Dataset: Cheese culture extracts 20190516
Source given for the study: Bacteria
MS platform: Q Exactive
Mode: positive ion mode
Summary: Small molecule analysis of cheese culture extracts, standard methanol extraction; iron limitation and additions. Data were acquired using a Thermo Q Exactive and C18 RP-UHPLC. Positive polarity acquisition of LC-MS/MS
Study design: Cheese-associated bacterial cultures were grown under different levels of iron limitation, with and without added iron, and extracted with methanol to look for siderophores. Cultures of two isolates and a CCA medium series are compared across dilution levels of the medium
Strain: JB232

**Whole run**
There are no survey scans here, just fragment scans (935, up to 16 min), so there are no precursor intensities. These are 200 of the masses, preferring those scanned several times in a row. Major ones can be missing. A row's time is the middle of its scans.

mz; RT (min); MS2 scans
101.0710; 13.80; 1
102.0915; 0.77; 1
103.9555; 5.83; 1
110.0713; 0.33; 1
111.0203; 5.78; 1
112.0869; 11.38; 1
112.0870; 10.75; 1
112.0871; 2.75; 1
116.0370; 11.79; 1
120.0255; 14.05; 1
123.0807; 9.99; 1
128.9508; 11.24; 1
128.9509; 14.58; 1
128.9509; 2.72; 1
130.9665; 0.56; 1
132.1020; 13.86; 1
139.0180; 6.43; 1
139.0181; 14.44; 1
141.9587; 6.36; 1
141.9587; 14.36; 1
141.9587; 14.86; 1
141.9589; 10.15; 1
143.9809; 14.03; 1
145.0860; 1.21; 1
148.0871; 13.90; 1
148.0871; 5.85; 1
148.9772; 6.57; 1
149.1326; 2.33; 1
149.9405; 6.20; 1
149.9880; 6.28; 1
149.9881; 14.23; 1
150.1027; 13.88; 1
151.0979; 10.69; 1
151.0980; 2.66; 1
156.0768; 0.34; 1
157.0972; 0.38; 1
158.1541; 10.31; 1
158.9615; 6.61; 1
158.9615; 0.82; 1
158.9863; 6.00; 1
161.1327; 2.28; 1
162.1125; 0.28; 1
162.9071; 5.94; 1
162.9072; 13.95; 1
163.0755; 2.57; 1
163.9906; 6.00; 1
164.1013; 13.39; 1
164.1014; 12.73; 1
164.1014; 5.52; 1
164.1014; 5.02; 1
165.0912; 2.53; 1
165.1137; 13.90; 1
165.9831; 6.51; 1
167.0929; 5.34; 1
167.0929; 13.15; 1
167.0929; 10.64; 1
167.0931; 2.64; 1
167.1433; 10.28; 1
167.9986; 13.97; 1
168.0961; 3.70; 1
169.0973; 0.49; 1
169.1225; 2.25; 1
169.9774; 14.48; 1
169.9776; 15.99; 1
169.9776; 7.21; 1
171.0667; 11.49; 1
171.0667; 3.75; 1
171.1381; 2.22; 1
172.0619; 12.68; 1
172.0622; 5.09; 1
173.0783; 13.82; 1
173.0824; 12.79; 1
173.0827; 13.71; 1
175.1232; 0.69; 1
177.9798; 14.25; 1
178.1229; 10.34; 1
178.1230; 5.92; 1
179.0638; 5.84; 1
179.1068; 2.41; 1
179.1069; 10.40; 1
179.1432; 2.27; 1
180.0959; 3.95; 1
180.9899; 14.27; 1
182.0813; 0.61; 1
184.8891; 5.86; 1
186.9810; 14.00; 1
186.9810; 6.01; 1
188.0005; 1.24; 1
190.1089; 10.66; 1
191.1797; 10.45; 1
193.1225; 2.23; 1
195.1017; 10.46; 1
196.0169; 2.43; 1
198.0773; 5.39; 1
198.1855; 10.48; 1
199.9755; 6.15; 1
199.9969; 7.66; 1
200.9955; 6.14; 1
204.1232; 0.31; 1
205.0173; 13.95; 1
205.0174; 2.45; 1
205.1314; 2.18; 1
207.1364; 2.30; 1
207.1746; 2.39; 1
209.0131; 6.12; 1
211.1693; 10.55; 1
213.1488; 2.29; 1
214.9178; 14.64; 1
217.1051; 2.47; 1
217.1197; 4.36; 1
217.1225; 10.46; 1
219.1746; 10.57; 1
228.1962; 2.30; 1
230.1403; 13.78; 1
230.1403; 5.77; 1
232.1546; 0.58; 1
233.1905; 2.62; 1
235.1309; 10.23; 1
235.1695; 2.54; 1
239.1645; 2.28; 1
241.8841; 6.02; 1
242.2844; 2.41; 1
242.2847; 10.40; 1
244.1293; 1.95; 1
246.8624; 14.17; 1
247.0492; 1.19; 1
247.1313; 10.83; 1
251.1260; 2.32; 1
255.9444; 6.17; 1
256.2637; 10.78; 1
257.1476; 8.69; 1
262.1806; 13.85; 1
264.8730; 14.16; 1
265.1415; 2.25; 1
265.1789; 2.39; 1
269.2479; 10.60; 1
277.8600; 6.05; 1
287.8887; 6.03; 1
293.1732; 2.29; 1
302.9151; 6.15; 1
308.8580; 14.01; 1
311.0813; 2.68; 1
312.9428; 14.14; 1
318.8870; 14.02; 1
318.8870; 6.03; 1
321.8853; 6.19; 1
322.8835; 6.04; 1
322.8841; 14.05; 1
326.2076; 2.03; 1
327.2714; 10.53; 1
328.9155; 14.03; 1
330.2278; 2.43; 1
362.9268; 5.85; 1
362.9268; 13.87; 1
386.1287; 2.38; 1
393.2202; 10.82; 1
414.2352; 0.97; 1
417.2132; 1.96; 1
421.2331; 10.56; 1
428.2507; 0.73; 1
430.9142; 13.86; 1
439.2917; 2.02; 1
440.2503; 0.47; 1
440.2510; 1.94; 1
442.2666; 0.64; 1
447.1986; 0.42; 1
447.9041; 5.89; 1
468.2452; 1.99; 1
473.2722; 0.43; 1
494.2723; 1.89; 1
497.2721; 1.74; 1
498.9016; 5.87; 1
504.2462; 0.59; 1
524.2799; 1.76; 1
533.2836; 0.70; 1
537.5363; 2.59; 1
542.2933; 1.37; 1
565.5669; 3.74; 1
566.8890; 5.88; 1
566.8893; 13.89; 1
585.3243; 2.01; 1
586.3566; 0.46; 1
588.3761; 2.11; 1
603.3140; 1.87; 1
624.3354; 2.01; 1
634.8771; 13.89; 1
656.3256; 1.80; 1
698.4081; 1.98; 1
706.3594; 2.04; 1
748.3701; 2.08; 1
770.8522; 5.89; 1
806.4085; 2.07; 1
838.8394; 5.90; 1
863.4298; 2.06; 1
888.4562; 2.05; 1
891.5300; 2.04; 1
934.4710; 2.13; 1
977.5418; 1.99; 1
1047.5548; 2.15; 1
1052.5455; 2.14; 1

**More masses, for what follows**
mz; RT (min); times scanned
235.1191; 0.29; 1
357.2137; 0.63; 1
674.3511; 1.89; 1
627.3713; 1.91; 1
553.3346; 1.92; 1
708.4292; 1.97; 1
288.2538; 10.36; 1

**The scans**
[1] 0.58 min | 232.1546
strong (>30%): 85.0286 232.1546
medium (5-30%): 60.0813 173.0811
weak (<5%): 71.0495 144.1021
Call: C11H22NO4, seen as [M]+: CAR 4:0.
Assigned peaks: 60.0813 C3H10N+ loss of C8H12O4; 71.0495 C4H7O+ loss of C7H15NO3; 85.0286 C4H5O2+ loss of C7H17NO2; 144.1021 C7H14NO2+ loss of C4H8O2; 173.0811 C8H13O4+ loss of C3H9N; 232.1546 C11H22NO4+ precursor

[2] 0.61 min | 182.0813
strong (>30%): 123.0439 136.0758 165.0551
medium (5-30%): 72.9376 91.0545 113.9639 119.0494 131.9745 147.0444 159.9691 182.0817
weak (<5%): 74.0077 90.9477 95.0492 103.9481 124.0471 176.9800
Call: Tyrosine, C9H11NO3, [M+H]+, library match (level 2). SMILES c1cc(CC(N)C(=O)O)ccc1O.
Assigned peaks: 91.0545 C7H7+ loss of C2H5NO3; 95.0492 C6H7O+ loss of C3H5NO2; 119.0494 C8H7O+ loss of CH5NO2; 123.0439 C7H7O2+ loss of C2H5NO; 136.0758 C8H10NO+ loss of CH2O2; 147.0444 C9H7O2+ loss of H2O + NH3; 165.0551 C9H9O3+ loss of NH3; 182.0817 C9H12NO3+ precursor

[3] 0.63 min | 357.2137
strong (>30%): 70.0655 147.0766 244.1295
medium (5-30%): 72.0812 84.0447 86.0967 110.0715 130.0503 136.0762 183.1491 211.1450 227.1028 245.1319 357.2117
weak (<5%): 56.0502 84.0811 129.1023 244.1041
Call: [M+H]+ of C16H28N4O5; a weak lead is Ile-Pro-Gln, CCC(C)C(N)C(=O)N1CCCC1C(=O)NC(CCC(N)=O)C(=O)O or something close to it.
Assigned peaks: 70.0655 C4H8N+; 72.0812 C4H10N+; 84.0447 C4H6NO+; 86.0967 C5H12N+; 110.0715 C5H8N3+; 129.1023 C6H13N2O+; 130.0503 C5H8NO3+; 136.0762 C8H10NO+; 147.0766 C5H11N2O3+; 183.1491 C10H19N2O+ loss of C6H10N2O4; 211.1450 C11H19N2O2+ loss of C5H10N2O3; 227.1028 C10H15N2O4+ loss of C6H14N2O; 244.1295 C10H18N3O4+ loss of C6H11NO; 357.2117 C16H29N4O5+ precursor
Chance of each structure for C16H28N4O5 [M+H]+: Ile-Pro-Gln, CCC(C)C(N)C(=O)N1CCCC1C(=O)NC(CCC(N)=O)C(=O)O: 38%; Leu-Pro-Gln, CC(C)CC(N)C(=O)N1CCCC1C(=O)NC(CCC(N)=O)C(=O)O: 20%; not listed: 42%

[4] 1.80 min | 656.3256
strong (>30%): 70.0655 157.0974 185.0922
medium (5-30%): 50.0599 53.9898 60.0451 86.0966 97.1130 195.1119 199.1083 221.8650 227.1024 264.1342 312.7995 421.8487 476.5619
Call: [M+H]+ of C28H45N7O11; a weak lead is CCC(C)C(NC(=O)C(CCC(=O)O)NC(=O)C1CCCN1C(=O)C1CCCN1C(=O)C(N)CO)C(=O)NC(CC(N)=O)C(=O)O or something close to it.
Assigned peaks: 60.0451 C2H6NO+; 70.0655 C4H8N+; 86.0966 C5H12N+; 157.0974 C7H13N2O2+; 185.0922 C8H13N2O3+; 199.1083 C9H15N2O3+; 227.1024 C10H15N2O4+; 264.1342 C13H18N3O3+
Chance of each structure for C28H45N7O11 [M+H]+: CCC(C)C(NC(=O)C(CCC(=O)O)NC(=O)C1CCCN1C(=O)C1CCCN1C(=O)C(N)CO)C(=O)NC(CC(N)=O)C(=O)O: 18%; CC(C)CC(NC(=O)C(CCC(=O)O)NC(=O)C1CCCN1C(=O)C1CCCN1C(=O)C(N)CO)C(=O)NC(CC(N)=O)C(=O)O (in silico): 3%; not listed: 79%

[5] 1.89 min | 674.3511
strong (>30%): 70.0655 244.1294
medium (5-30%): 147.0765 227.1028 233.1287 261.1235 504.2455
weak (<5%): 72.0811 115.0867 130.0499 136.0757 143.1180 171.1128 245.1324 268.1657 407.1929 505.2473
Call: [M+H]+ of C32H47N7O9; a weak lead is CC(N)C(=O)NC(C(=O)N1CCCC1C(=O)NC(Cc1ccc(O)cc1)C(=O)N1CCCC1C(=O)NC(CCC(N)=O)C(=O)O)C(C)C or something close to it.
Assigned peaks: 70.0655 C4H8N+; 130.0499 C5H8NO3+; 147.0765 C5H11N2O3+; 227.1028 C10H15N2O4+; 233.1287 C13H17N2O2+; 244.1294 C10H18N3O4+; 261.1235 C14H17N2O3+; 504.2455 C24H34N5O7+ loss of C8H14N2O2

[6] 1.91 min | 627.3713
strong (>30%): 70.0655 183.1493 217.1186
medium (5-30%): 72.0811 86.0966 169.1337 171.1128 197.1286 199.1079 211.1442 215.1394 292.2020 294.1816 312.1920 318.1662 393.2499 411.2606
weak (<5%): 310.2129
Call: [M+H]+ of C29H50N6O9; a weak lead is CCC(C)C(NC(=O)C1CCCN1C(=O)C(N)C(C)C)C(=O)NC(C(=O)N1CCCC1C(=O)NC(C(=O)O)C(C)O)C(C)O or something close to it. Likely class: Polypeptides.
Assigned peaks: 70.0655 C4H8N+; 72.0811 C4H10N+; 86.0966 C5H12N+; 169.1337 C9H17N2O+; 171.1128 C8H15N2O2+; 183.1493 C10H19N2O+; 197.1286 C10H17N2O2+; 199.1079 C9H15N2O3+; 211.1442 C11H19N2O2+; 215.1394 C10H19N2O3+; 217.1186 C9H17N2O4+; 292.2020 C16H26N3O2+; 294.1816 C15H24N3O3+; 310.2129 C16H28N3O3+; 312.1920 C15H26N3O4+; 318.1662 C13H24N3O6+
Chance of each structure for C29H50N6O9 [M+H]+: CCC(C)C(NC(=O)C1CCCN1C(=O)C(N)C(C)C)C(=O)NC(C(=O)N1CCCC1C(=O)NC(C(=O)O)C(C)O)C(C)O: 12%; CC(C)CC(NC(=O)C1CCCN1C(=O)C(N)C(C)C)C(=O)NC(C(=O)N1CCCC1C(=O)NC(C(=O)O)C(C)O)C(C)O (in silico): 3%; not listed: 85%

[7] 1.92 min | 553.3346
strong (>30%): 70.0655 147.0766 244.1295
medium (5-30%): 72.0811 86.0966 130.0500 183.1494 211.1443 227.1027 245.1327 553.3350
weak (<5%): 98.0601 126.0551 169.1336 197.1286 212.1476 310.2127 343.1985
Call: [M+H]+ of C26H44N6O7; a weak lead is CC(C)CC(N)C(=O)N1CCCC1C(=O)NC(C(=O)N1CCCC1C(=O)NC(CCC(N)=O)C(=O)O)C(C)C or something close to it.
Assigned peaks: 70.0655 C4H8N+; 72.0811 C4H10N+; 86.0966 C5H12N+; 130.0500 C5H8NO3+; 147.0766 C5H11N2O3+; 183.1494 C10H19N2O+; 211.1443 C11H19N2O2+; 227.1027 C10H15N2O4+; 244.1295 C10H18N3O4+; 553.3350 C26H45N6O7+ precursor

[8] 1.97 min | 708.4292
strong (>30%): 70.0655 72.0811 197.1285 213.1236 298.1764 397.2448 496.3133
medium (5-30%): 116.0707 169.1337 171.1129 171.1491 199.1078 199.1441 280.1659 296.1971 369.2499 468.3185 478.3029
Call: [M+H]+ of C34H57N7O9; a weak lead is CC(C)C(NC(=O)C(NC(=O)C1CCCN1C(=O)C(N)C(C)O)C(C)C)C(=O)NC(C(=O)N1CCCC1C(=O)N1CCCC1C(=O)O)C(C)C or something close to it.
Assigned peaks: 70.0655 C4H8N+; 72.0811 C4H10N+; 116.0707 C5H10NO2+; 169.1337 C9H17N2O+; 171.1129 C8H15N2O2+; 171.1491 C9H19N2O+; 197.1285 C10H17N2O2+; 199.1078 C9H15N2O3+; 199.1441 C10H19N2O2+; 213.1236 C10H17N2O3+; 280.1659 C14H22N3O3+; 296.1971 C15H26N3O3+; 298.1764 C14H24N3O4+; 496.3133 C24H42N5O6+

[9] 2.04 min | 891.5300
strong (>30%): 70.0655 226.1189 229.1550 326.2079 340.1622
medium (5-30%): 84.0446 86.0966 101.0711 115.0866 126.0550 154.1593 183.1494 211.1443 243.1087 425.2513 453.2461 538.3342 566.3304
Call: [M+H]+ of C42H70N10O11; a weak lead is CCC(C)C(NC(=O)C(CC(N)=O)NC(=O)C(CCC(N)=O)NC(=O)C1CCCN1C(=O)C(N)CC(C)C)C(=O)N1CCCC1C(=O)N1CCCC1C(=O)NC(CC(C)C)C(=O)O or something close to it.
Assigned peaks: 70.0655 C4H8N+; 84.0446 C4H6NO+; 86.0966 C5H12N+; 101.0711 C4H9N2O+; 115.0866 C5H11N2O+; 126.0550 C6H8NO2+; 154.1593 C10H20N+; 183.1494 C10H19N2O+; 211.1443 C11H19N2O2+; 226.1189 C10H16N3O3+; 229.1550 C11H21N2O3+; 243.1087 C9H15N4O4+; 326.2079 C16H28N3O4+
Chance of each structure for C42H70N10O11 [M+H]+: CCC(C)C(NC(=O)C(CC(N)=O)NC(=O)C(CCC(N)=O)NC(=O)C1CCCN1C(=O)C(N)CC(C)C)C(=O)N1CCCC1C(=O)N1CCCC1C(=O)NC(CC(C)C)C(=O)O: 35%; not listed: 65%

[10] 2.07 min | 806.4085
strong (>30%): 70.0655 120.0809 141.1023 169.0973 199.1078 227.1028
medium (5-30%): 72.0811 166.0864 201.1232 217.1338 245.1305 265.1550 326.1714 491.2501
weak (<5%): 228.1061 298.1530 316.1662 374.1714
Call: [M+H]+ of C41H55N7O10; a weak lead is CC(N)C(=O)N1CCCC1C(=O)NC(Cc1ccccc1)C(=O)N1CCCC1C(=O)NC(CCC(=O)O)C(=O)NC(C(=O)NC(Cc1ccccc1)C(=O)O)C(C)C or something close to it. Likely class: Carboxylic acids and derivatives.
Assigned peaks: 70.0655 C4H8N+; 72.0811 C4H10N+; 120.0809 C8H10N+; 141.1023 C7H13N2O+; 166.0864 C9H12NO2+; 169.0973 C8H13N2O2+; 199.1078 C9H15N2O3+; 201.1232 C9H17N2O3+; 217.1338 C13H17N2O+; 227.1028 C10H15N2O4+; 265.1550 C14H21N2O3+; 316.1662 C17H22N3O3+; 326.1714 C15H24N3O5+; 491.2501 C24H35N4O7+

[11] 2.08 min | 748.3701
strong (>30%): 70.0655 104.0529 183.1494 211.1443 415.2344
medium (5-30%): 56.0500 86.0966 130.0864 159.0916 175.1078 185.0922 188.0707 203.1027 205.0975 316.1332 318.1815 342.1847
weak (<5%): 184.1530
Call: [M+H]+ of C35H53N7O9S; a weak lead is CSCCC(NC(=O)C(NC(=O)C(N)C(C)O)C(C)O)C(=O)N1CCCC1C(=O)NC(CC(C)C)C(=O)NC(Cc1c[nH]c2ccccc12)C(=O)O or something close to it.
Assigned peaks: 56.0500 C3H6N+; 70.0655 C4H8N+; 86.0966 C5H12N+; 104.0529 C4H10NS+; 130.0864 C6H12NO2+; 159.0916 C10H11N2+; 175.1078 C7H15N2O3+; 183.1494 C10H19N2O+; 185.0922 C8H13N2O3+; 203.1027 C8H15N2O4+; 205.0975 C11H13N2O2+; 211.1443 C11H19N2O2+; 318.1815 C17H24N3O3+
Chance of each structure for C35H53N7O9S [M+H]+: CSCCC(NC(=O)C(NC(=O)C(N)C(C)O)C(C)O)C(=O)N1CCCC1C(=O)NC(CC(C)C)C(=O)NC(Cc1c[nH]c2ccccc12)C(=O)O: 33%; not listed: 67%

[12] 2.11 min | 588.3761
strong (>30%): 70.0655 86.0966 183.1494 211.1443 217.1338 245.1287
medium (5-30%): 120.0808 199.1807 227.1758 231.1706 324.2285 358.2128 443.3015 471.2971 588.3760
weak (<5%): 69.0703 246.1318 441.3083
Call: [M+H]+ of C31H49N5O6; a weak lead is CCC(C)C(NC(=O)C1CCCN1C(=O)C(N)Cc1ccccc1)C(=O)NC(CC(C)C)C(=O)NC(C(=O)O)C(C)C or something close to it.
Assigned peaks: 70.0655 C4H8N+; 86.0966 C5H12N+; 120.0808 C8H10N+; 183.1494 C10H19N2O+; 199.1807 C11H23N2O+; 211.1443 C11H19N2O2+; 217.1338 C13H17N2O+; 227.1758 C12H23N2O2+; 231.1706 C11H23N2O3+; 245.1287 C14H17N2O2+; 324.2285 C17H30N3O3+; 358.2128 C20H28N3O3+; 443.3015 C25H39N4O3+ loss of C6H11NO3; 471.2971 C26H39N4O4+ loss of C5H11NO2; 588.3760 C31H50N5O6+ precursor

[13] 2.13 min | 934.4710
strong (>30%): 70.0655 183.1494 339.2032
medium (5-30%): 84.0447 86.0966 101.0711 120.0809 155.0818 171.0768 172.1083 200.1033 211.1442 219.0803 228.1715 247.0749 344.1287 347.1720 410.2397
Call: [M+H]+ of C43H67N9O12S; a weak lead is CCC(C)C(NC(=O)C1CCCN1C(=O)C(CCSC)NC(=O)C(N)CC(=O)O)C(=O)NC(CCC(N)=O)C(=O)NC(C)C(=O)NC(Cc1ccccc1)C(=O)NC(CC(C)C)C(=O)O or something close to it.
Assigned peaks: 70.0655 C4H8N+; 84.0447 C4H6NO+; 86.0966 C5H12N+; 101.0711 C4H9N2O+; 120.0809 C8H10N+; 155.0818 C7H11N2O2+; 171.0768 C7H11N2O3+; 172.1083 C7H14N3O2+; 183.1494 C10H19N2O+; 228.1715 C11H22N3O2+; 339.2032 C16H27N4O4+

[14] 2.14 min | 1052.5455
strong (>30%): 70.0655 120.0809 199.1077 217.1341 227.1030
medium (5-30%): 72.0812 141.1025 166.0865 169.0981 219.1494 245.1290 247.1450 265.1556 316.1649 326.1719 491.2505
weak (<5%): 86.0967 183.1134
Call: [M+H]+ of C55H73N9O12; a weak lead is CC(NC(=O)C(NC(=O)C(N)Cc1ccccc1)C(C)C)C(=O)N1CCCC1C(=O)NC(Cc1ccccc1)C(=O)N1CCCC1C(=O)NC(CCC(=O)O)C(=O)NC(C(=O)NC(Cc1ccccc1)C(=O)O)C(C)C or something close to it.
Assigned peaks: 70.0655 C4H8N+; 72.0812 C4H10N+; 86.0967 C5H12N+; 120.0809 C8H10N+; 141.1025 C7H13N2O+; 166.0865 C9H12NO2+; 169.0981 C8H13N2O2+; 183.1134 C9H15N2O2+; 199.1077 C9H15N2O3+; 217.1341 C13H17N2O+; 219.1494 C13H19N2O+; 227.1030 C10H15N2O4+; 245.1290 C14H17N2O2+; 247.1450 C14H19N2O2+; 265.1556 C14H21N2O3+

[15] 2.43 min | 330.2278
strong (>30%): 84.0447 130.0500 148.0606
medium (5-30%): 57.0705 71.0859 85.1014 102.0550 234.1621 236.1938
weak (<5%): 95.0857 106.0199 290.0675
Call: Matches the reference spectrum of glutamate dodecanoic acid. Formula C17H31NO5, ion [M+H]+, structure CCCCCCCCCCCC(=O)NC(CCC(=O)O)C(=O)O. Chain isomers are possible.
Assigned peaks: 57.0705 C4H9+; 71.0859 C5H11+; 84.0447 C4H6NO+; 85.1014 C6H13+; 95.0857 C7H11+; 102.0550 C4H8NO2+; 130.0500 C5H8NO3+; 148.0606 C5H10NO4+ loss of C12H22O

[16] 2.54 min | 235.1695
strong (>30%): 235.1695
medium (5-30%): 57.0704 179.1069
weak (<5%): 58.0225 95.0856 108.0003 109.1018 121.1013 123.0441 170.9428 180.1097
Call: [M+H]+ of C15H22O2; a weak lead is 3,5-Ditert-butyl-4-hydroxybenzaldehyde, CC(C)(C)c1cc(C=O)cc(C(C)(C)C)c1O or something close to it.
Assigned peaks: 57.0704 C4H9+ loss of C11H14O2; 95.0856 C7H11+ loss of C8H12O2; 123.0441 C7H7O2+ loss of C8H16; 179.1069 C11H15O2+ loss of C4H8; 235.1695 C15H23O2+ precursor
Chance of each structure for C15H22O2 [M+H]+: 3,5-Ditert-butyl-4-hydroxybenzaldehyde, CC(C)(C)c1cc(C=O)cc(C(C)(C)C)c1O: 44%; 3,5-Di-tert-butylsalicylaldehyde, CC(C)(C)c1cc(C=O)c(O)c(C(C)(C)C)c1: 6%; not listed: 50%

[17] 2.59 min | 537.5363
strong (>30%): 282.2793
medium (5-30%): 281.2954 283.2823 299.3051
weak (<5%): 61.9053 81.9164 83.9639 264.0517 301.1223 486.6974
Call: [M+H]+ of C34H68N2O2; a weak lead is N-[2-(hexadecanoylamino)ethyl]hexadecanamide, CCCCCCCCCCCCCCCC(=O)NCCNC(=O)CCCCCCCCCCCCCCC or something close to it.
Assigned peaks: 281.2954 C18H37N2+; 282.2793 C18H36NO+; 299.3051 C18H39N2O+
Chance of each structure for C34H68N2O2 [M+H]+: N-[2-(hexadecanoylamino)ethyl]hexadecanamide, CCCCCCCCCCCCCCCC(=O)NCCNC(=O)CCCCCCCCCCCCCCC: 39%; not listed: 61%

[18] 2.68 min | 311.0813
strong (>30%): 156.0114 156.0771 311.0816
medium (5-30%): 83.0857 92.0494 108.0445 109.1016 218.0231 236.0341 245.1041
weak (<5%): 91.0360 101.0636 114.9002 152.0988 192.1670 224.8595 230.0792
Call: Sulfadimethoxine, C12H14N4O4S, [M+H]+, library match (level 2). SMILES COc1cc(NS(=O)(=O)c2ccc(N)cc2)nc(OC)n1 No standard was run, so an isomer is possible.
Assigned peaks: 92.0494 C6H6N+; 108.0445 C6H6NO+; 156.0114 C6H6NO2S+ loss of C6H9N3O2; 156.0771 C6H10N3O2+ loss of C6H5NO2S; 218.0231 C6H8N3O4S+ loss of C6H7N; 245.1041 C12H13N4O2+ loss of H2O2S; 311.0816 C12H15N4O4S+ precursor

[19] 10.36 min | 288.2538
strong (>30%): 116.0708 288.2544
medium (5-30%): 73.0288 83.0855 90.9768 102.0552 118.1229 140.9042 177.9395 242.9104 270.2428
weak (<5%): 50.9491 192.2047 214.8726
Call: Likely 2-(dodecylamino)-3-hydroxybutanoic acid, CCCCCCCCCCCCNC(C(=O)O)C(C)O or a close isomer (C16H33NO3, [M+H]+).
Assigned peaks: 73.0288 C3H5O2+; 83.0855 C6H11+; 102.0552 C4H8NO2+ loss of C12H26O; 116.0708 C5H10NO2+ loss of C11H24O; 118.1229 C6H16NO+ loss of C10H18O2; 270.2428 C16H32NO2+ loss of H2O; 288.2544 C16H34NO3+ precursor
Chance of each structure for C16H33NO3 [M+H]+: 2-(dodecylamino)-3-hydroxybutanoic acid, CCCCCCCCCCCCNC(C(=O)O)C(C)O: 17%; 3-[2-hydroxydodecyl(methyl)amino]propanoic acid, CCCCCCCCCCC(O)CN(C)CCC(=O)O: 6%; not listed: 77%

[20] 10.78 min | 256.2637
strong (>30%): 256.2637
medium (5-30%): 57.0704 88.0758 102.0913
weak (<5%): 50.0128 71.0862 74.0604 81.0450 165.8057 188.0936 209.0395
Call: [M+H]+ of C16H33NO; a weak lead is Palmitamide, CCCCCCCCCCCCCCCC(N)=O or something close to it.
Assigned peaks: 57.0704 C4H9+ loss of C12H25NO; 71.0862 C5H11+ loss of C11H23NO; 74.0604 C3H8NO+ loss of C13H26; 88.0758 C4H10NO+ loss of C12H24; 102.0913 C5H12NO+ loss of C11H22; 256.2637 C16H34NO+ precursor

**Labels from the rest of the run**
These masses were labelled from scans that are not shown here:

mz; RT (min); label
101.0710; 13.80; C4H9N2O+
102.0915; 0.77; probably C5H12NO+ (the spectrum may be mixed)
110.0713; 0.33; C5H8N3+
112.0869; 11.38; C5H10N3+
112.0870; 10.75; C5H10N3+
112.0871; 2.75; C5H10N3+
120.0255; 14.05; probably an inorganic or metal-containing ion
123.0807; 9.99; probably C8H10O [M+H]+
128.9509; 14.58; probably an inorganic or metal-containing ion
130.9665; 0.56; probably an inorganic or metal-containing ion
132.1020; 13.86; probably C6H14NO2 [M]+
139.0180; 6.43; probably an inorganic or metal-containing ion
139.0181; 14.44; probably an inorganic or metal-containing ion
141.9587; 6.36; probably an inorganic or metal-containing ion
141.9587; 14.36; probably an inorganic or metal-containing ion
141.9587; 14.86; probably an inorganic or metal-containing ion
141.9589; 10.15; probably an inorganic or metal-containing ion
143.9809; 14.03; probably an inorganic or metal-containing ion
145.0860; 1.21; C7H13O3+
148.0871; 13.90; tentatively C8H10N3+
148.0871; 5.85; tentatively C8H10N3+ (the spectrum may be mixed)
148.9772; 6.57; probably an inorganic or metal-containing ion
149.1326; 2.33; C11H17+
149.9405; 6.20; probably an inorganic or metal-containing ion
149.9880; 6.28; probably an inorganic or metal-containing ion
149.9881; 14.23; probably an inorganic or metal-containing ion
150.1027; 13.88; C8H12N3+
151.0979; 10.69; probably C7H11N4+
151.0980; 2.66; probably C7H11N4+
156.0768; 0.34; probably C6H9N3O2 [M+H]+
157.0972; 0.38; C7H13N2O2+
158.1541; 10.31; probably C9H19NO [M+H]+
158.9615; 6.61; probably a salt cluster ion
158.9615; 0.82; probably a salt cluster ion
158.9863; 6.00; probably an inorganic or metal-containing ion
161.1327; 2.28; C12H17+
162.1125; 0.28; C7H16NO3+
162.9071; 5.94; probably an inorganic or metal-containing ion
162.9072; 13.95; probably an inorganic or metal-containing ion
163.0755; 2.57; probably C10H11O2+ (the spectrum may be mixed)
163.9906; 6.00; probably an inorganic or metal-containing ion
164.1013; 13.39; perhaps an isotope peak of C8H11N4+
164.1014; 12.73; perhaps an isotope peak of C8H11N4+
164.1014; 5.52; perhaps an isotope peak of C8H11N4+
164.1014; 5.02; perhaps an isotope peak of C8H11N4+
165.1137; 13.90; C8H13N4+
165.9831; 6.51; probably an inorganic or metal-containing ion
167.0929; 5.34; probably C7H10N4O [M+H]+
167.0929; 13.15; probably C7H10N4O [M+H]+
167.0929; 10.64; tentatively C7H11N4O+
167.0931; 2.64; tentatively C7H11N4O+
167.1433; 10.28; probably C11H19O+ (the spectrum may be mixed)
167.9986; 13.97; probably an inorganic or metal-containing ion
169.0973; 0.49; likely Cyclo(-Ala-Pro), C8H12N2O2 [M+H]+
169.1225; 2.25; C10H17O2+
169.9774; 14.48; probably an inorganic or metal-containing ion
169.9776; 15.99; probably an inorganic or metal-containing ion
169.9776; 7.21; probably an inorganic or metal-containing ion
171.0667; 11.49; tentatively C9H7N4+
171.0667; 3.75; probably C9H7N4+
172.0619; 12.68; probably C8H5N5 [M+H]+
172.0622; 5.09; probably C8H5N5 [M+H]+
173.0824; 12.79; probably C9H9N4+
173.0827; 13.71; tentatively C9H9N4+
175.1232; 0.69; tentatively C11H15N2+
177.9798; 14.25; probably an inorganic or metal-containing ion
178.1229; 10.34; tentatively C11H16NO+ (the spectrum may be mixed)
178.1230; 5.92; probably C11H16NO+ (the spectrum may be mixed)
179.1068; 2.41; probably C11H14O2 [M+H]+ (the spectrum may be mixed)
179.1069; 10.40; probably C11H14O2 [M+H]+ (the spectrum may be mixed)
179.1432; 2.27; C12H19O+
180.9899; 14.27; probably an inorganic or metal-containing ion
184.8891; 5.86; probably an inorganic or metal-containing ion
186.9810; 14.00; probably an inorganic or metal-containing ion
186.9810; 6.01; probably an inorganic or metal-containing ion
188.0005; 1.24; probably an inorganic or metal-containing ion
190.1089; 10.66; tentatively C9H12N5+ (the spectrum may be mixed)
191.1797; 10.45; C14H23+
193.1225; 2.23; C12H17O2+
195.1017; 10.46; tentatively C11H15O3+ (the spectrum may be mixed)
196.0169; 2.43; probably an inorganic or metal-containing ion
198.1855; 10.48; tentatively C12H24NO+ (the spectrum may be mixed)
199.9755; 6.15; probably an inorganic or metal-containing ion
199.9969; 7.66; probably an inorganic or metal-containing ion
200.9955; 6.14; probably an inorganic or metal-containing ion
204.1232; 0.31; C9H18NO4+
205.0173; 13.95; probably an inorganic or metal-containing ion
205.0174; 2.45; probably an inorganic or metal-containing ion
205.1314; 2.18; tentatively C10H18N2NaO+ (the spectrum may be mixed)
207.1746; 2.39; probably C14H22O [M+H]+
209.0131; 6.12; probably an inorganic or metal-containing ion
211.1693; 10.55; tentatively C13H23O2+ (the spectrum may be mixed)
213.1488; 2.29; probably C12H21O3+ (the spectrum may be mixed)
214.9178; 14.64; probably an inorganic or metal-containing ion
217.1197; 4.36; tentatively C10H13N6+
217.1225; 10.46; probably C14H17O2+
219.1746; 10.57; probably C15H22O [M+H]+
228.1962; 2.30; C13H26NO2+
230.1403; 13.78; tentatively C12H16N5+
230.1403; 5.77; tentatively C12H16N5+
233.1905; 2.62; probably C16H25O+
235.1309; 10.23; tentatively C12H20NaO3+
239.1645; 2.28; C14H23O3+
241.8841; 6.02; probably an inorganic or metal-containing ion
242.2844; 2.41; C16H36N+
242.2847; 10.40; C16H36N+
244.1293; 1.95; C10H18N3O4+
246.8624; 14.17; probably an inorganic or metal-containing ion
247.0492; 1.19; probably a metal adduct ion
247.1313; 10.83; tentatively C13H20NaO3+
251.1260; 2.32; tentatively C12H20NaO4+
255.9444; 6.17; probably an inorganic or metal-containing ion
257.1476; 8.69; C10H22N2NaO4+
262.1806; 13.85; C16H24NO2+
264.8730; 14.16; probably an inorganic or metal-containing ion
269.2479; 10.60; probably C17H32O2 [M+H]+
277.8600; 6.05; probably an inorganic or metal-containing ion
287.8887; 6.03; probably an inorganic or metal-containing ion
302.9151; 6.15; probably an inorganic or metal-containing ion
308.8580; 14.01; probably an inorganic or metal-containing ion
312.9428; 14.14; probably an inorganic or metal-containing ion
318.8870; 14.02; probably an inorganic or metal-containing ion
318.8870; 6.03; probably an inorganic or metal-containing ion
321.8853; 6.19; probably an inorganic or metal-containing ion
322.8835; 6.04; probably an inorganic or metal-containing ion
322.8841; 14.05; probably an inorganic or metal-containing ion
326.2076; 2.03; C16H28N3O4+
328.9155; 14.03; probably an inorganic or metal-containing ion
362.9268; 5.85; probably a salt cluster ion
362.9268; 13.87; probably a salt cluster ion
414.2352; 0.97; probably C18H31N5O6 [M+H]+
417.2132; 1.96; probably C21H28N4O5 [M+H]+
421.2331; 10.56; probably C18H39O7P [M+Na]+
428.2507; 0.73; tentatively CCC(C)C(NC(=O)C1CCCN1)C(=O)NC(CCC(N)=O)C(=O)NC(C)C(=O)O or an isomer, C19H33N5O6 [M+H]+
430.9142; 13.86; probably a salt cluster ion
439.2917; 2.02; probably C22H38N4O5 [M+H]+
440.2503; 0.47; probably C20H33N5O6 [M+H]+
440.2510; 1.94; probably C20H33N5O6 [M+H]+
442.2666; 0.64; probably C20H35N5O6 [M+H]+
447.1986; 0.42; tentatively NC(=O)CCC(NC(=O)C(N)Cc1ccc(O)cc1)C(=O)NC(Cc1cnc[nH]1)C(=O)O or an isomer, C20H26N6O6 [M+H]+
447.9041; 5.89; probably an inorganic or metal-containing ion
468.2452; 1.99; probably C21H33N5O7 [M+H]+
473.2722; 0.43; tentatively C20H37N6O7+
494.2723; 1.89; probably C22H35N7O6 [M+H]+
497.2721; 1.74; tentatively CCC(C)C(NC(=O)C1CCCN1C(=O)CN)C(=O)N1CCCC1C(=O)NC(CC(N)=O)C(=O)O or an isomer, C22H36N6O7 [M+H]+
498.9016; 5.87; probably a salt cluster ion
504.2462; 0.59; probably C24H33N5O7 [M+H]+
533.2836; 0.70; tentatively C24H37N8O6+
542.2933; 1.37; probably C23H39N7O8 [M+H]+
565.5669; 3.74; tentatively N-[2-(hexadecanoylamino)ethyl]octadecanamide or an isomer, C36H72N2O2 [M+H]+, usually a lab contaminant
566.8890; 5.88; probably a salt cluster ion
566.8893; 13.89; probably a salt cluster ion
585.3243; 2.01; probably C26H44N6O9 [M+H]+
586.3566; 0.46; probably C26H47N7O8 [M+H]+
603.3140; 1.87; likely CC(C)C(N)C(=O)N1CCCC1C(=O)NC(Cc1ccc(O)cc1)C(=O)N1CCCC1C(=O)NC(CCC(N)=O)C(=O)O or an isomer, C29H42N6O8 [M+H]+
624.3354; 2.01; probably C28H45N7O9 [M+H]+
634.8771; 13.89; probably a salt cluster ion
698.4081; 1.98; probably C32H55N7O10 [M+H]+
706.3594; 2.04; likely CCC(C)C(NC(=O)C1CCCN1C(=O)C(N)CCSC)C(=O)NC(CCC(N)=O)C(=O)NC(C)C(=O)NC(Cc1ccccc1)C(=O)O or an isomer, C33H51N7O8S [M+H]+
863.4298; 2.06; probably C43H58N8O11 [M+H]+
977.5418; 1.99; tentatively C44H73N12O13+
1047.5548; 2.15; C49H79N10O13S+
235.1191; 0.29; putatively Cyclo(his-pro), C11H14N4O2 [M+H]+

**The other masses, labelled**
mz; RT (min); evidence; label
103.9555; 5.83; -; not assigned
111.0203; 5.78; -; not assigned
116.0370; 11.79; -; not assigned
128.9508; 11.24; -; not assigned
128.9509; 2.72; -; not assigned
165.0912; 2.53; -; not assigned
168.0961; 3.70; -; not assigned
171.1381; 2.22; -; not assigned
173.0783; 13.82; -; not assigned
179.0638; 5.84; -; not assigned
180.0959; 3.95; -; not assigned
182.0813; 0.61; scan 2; putatively Tyrosine, C9H11NO3 [M+H]+
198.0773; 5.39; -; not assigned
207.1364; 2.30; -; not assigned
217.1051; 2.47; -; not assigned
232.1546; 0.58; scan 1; putatively CAR 4:0, C11H22NO4 [M]+
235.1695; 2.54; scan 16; tentatively 3,5-Ditert-butyl-4-hydroxybenzaldehyde or an isomer, C15H22O2 [M+H]+, usually a lab contaminant
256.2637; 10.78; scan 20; tentatively Palmitamide or an isomer, C16H33NO [M+H]+, usually a lab contaminant
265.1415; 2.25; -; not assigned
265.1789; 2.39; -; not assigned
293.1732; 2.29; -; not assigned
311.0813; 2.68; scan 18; putatively Sulfadimethoxine, C12H14N4O4S [M+H]+, often an added standard
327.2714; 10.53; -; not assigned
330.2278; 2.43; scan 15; putatively glutamate dodecanoic acid or an isomer, C17H31NO5 [M+H]+
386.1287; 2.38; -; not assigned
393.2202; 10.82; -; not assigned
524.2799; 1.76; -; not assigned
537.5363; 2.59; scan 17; tentatively N-[2-(hexadecanoylamino)ethyl]hexadecanamide or an isomer, C34H68N2O2 [M+H]+, usually a lab contaminant
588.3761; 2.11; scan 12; tentatively CCC(C)C(NC(=O)C1CCCN1C(=O)C(N)Cc1ccccc1)C(=O)NC(CC(C)C)C(=O)NC(C(=O)O)C(C)C or an isomer, C31H49N5O6 [M+H]+
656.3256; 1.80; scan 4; tentatively CCC(C)C(NC(=O)C(CCC(=O)O)NC(=O)C1CCCN1C(=O)C1CCCN1C(=O)C(N)CO)C(=O)NC(CC(N)=O)C(=O)O or an isomer, C28H45N7O11 [M+H]+
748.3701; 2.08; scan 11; tentatively CSCCC(NC(=O)C(NC(=O)C(N)C(C)O)C(C)O)C(=O)N1CCCC1C(=O)NC(CC(C)C)C(=O)NC(Cc1c[nH]c2ccccc12)C(=O)O or an isomer, C35H53N7O9S [M+H]+
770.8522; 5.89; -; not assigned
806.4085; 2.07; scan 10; tentatively CC(N)C(=O)N1CCCC1C(=O)NC(Cc1ccccc1)C(=O)N1CCCC1C(=O)NC(CCC(=O)O)C(=O)NC(C(=O)NC(Cc1ccccc1)C(=O)O)C(C)C or an isomer, C41H55N7O10 [M+H]+
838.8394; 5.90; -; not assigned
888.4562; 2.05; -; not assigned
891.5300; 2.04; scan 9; tentatively CCC(C)C(NC(=O)C(CC(N)=O)NC(=O)C(CCC(N)=O)NC(=O)C1CCCN1C(=O)C(N)CC(C)C)C(=O)N1CCCC1C(=O)N1CCCC1C(=O)NC(CC(C)C)C(=O)O or an isomer, C42H70N10O11 [M+H]+
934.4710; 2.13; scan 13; tentatively CCC(C)C(NC(=O)C1CCCN1C(=O)C(CCSC)NC(=O)C(N)CC(=O)O)C(=O)NC(CCC(N)=O)C(=O)NC(C)C(=O)NC(Cc1ccccc1)C(=O)NC(CC(C)C)C(=O)O or an isomer, C43H67N9O12S [M+H]+
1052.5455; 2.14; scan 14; tentatively CC(NC(=O)C(NC(=O)C(N)Cc1ccccc1)C(C)C)C(=O)N1CCCC1C(=O)NC(Cc1ccccc1)C(=O)N1CCCC1C(=O)NC(CCC(=O)O)C(=O)NC(C(=O)NC(Cc1ccccc1)C(=O)O)C(C)C or an isomer, C55H73N9O12 [M+H]+
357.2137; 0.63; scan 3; tentatively Ile-Pro-Gln or an isomer, C16H28N4O5 [M+H]+
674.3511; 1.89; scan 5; tentatively CC(N)C(=O)NC(C(=O)N1CCCC1C(=O)NC(Cc1ccc(O)cc1)C(=O)N1CCCC1C(=O)NC(CCC(N)=O)C(=O)O)C(C)C or an isomer, C32H47N7O9 [M+H]+
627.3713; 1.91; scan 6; tentatively CCC(C)C(NC(=O)C1CCCN1C(=O)C(N)C(C)C)C(=O)NC(C(=O)N1CCCC1C(=O)NC(C(=O)O)C(C)O)C(C)O or an isomer, C29H50N6O9 [M+H]+
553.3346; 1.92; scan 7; tentatively CC(C)CC(N)C(=O)N1CCCC1C(=O)NC(C(=O)N1CCCC1C(=O)NC(CCC(N)=O)C(=O)O)C(C)C or an isomer, C26H44N6O7 [M+H]+
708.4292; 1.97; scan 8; tentatively CC(C)C(NC(=O)C(NC(=O)C1CCCN1C(=O)C(N)C(C)O)C(C)C)C(=O)NC(C(=O)N1CCCC1C(=O)N1CCCC1C(=O)O)C(C)C or an isomer, C34H57N7O9 [M+H]+
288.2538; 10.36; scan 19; likely 2-(dodecylamino)-3-hydroxybutanoic acid or an isomer, C16H33NO3 [M+H]+

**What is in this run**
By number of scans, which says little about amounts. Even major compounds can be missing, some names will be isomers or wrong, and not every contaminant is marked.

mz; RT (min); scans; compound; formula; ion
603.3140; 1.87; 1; likely CC(C)C(N)C(=O)N1CCCC1C(=O)NC(Cc1ccc(O)cc1)C(=O)N1CCCC1C(=O)NC(CCC(N)=O)C(=O)O or an isomer; C29H42N6O8; [M+H]+
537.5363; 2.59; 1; tentatively N-[2-(hexadecanoylamino)ethyl]hexadecanamide or an isomer, usually a lab contaminant; C34H68N2O2; [M+H]+
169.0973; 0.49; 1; likely Cyclo(-Ala-Pro); C8H12N2O2; [M+H]+
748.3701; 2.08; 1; tentatively CSCCC(NC(=O)C(NC(=O)C(N)C(C)O)C(C)O)C(=O)N1CCCC1C(=O)NC(CC(C)C)C(=O)NC(Cc1c[nH]c2ccccc12)C(=O)O or an isomer; C35H53N7O9S; [M+H]+
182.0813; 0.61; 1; putatively Tyrosine; C9H11NO3; [M+H]+
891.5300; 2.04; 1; tentatively CCC(C)C(NC(=O)C(CC(N)=O)NC(=O)C(CCC(N)=O)NC(=O)C1CCCN1C(=O)C(N)CC(C)C)C(=O)N1CCCC1C(=O)N1CCCC1C(=O)NC(CC(C)C)C(=O)O or an isomer; C42H70N10O11; [M+H]+
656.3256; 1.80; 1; tentatively CCC(C)C(NC(=O)C(CCC(=O)O)NC(=O)C1CCCN1C(=O)C1CCCN1C(=O)C(N)CO)C(=O)NC(CC(N)=O)C(=O)O or an isomer; C28H45N7O11; [M+H]+
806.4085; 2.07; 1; tentatively CC(N)C(=O)N1CCCC1C(=O)NC(Cc1ccccc1)C(=O)N1CCCC1C(=O)NC(CCC(=O)O)C(=O)NC(C(=O)NC(Cc1ccccc1)C(=O)O)C(C)C or an isomer; C41H55N7O10; [M+H]+
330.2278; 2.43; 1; putatively glutamate dodecanoic acid or an isomer; C17H31NO5; [M+H]+
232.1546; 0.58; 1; putatively CAR 4:0; C11H22NO4; [M]+
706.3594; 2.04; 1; likely CCC(C)C(NC(=O)C1CCCN1C(=O)C(N)CCSC)C(=O)NC(CCC(N)=O)C(=O)NC(C)C(=O)NC(Cc1ccccc1)C(=O)O or an isomer; C33H51N7O8S; [M+H]+
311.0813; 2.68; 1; putatively Sulfadimethoxine, often an added standard; C12H14N4O4S; [M+H]+
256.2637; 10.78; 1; tentatively Palmitamide or an isomer, usually a lab contaminant; C16H33NO; [M+H]+
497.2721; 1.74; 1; tentatively CCC(C)C(NC(=O)C1CCCN1C(=O)CN)C(=O)N1CCCC1C(=O)NC(CC(N)=O)C(=O)O or an isomer; C22H36N6O7; [M+H]+
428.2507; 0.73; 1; tentatively CCC(C)C(NC(=O)C1CCCN1)C(=O)NC(CCC(N)=O)C(=O)NC(C)C(=O)O or an isomer; C19H33N5O6; [M+H]+
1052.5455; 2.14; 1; tentatively CC(NC(=O)C(NC(=O)C(N)Cc1ccccc1)C(C)C)C(=O)N1CCCC1C(=O)NC(Cc1ccccc1)C(=O)N1CCCC1C(=O)NC(CCC(=O)O)C(=O)NC(C(=O)NC(Cc1ccccc1)C(=O)O)C(C)C or an isomer; C55H73N9O12; [M+H]+
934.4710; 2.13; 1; tentatively CCC(C)C(NC(=O)C1CCCN1C(=O)C(CCSC)NC(=O)C(N)CC(=O)O)C(=O)NC(CCC(N)=O)C(=O)NC(C)C(=O)NC(Cc1ccccc1)C(=O)NC(CC(C)C)C(=O)O or an isomer; C43H67N9O12S; [M+H]+
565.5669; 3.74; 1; tentatively N-[2-(hexadecanoylamino)ethyl]octadecanamide or an isomer, usually a lab contaminant; C36H72N2O2; [M+H]+
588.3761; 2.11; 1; tentatively CCC(C)C(NC(=O)C1CCCN1C(=O)C(N)Cc1ccccc1)C(=O)NC(CC(C)C)C(=O)NC(C(=O)O)C(C)C or an isomer; C31H49N5O6; [M+H]+
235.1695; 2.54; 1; tentatively 3,5-Ditert-butyl-4-hydroxybenzaldehyde or an isomer, usually a lab contaminant; C15H22O2; [M+H]+
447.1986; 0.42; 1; tentatively NC(=O)CCC(NC(=O)C(N)Cc1ccc(O)cc1)C(=O)NC(Cc1cnc[nH]1)C(=O)O or an isomer; C20H26N6O6; [M+H]+
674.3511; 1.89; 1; tentatively CC(N)C(=O)NC(C(=O)N1CCCC1C(=O)NC(Cc1ccc(O)cc1)C(=O)N1CCCC1C(=O)NC(CCC(N)=O)C(=O)O)C(C)C or an isomer; C32H47N7O9; [M+H]+
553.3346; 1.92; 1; tentatively CC(C)CC(N)C(=O)N1CCCC1C(=O)NC(C(=O)N1CCCC1C(=O)NC(CCC(N)=O)C(=O)O)C(C)C or an isomer; C26H44N6O7; [M+H]+
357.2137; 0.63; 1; tentatively Ile-Pro-Gln or an isomer; C16H28N4O5; [M+H]+
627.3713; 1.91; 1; tentatively CCC(C)C(NC(=O)C1CCCN1C(=O)C(N)C(C)C)C(=O)NC(C(=O)N1CCCC1C(=O)NC(C(=O)O)C(C)O)C(C)O or an isomer; C29H50N6O9; [M+H]+
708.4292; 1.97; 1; tentatively CC(C)C(NC(=O)C(NC(=O)C1CCCN1C(=O)C(N)C(C)O)C(C)C)C(=O)NC(C(=O)N1CCCC1C(=O)N1CCCC1C(=O)O)C(C)C or an isomer; C34H57N7O9; [M+H]+
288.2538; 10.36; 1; likely 2-(dodecylamino)-3-hydroxybutanoic acid or an isomer; C16H33NO3; [M+H]+
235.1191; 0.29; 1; putatively Cyclo(his-pro); C11H14N4O2; [M+H]+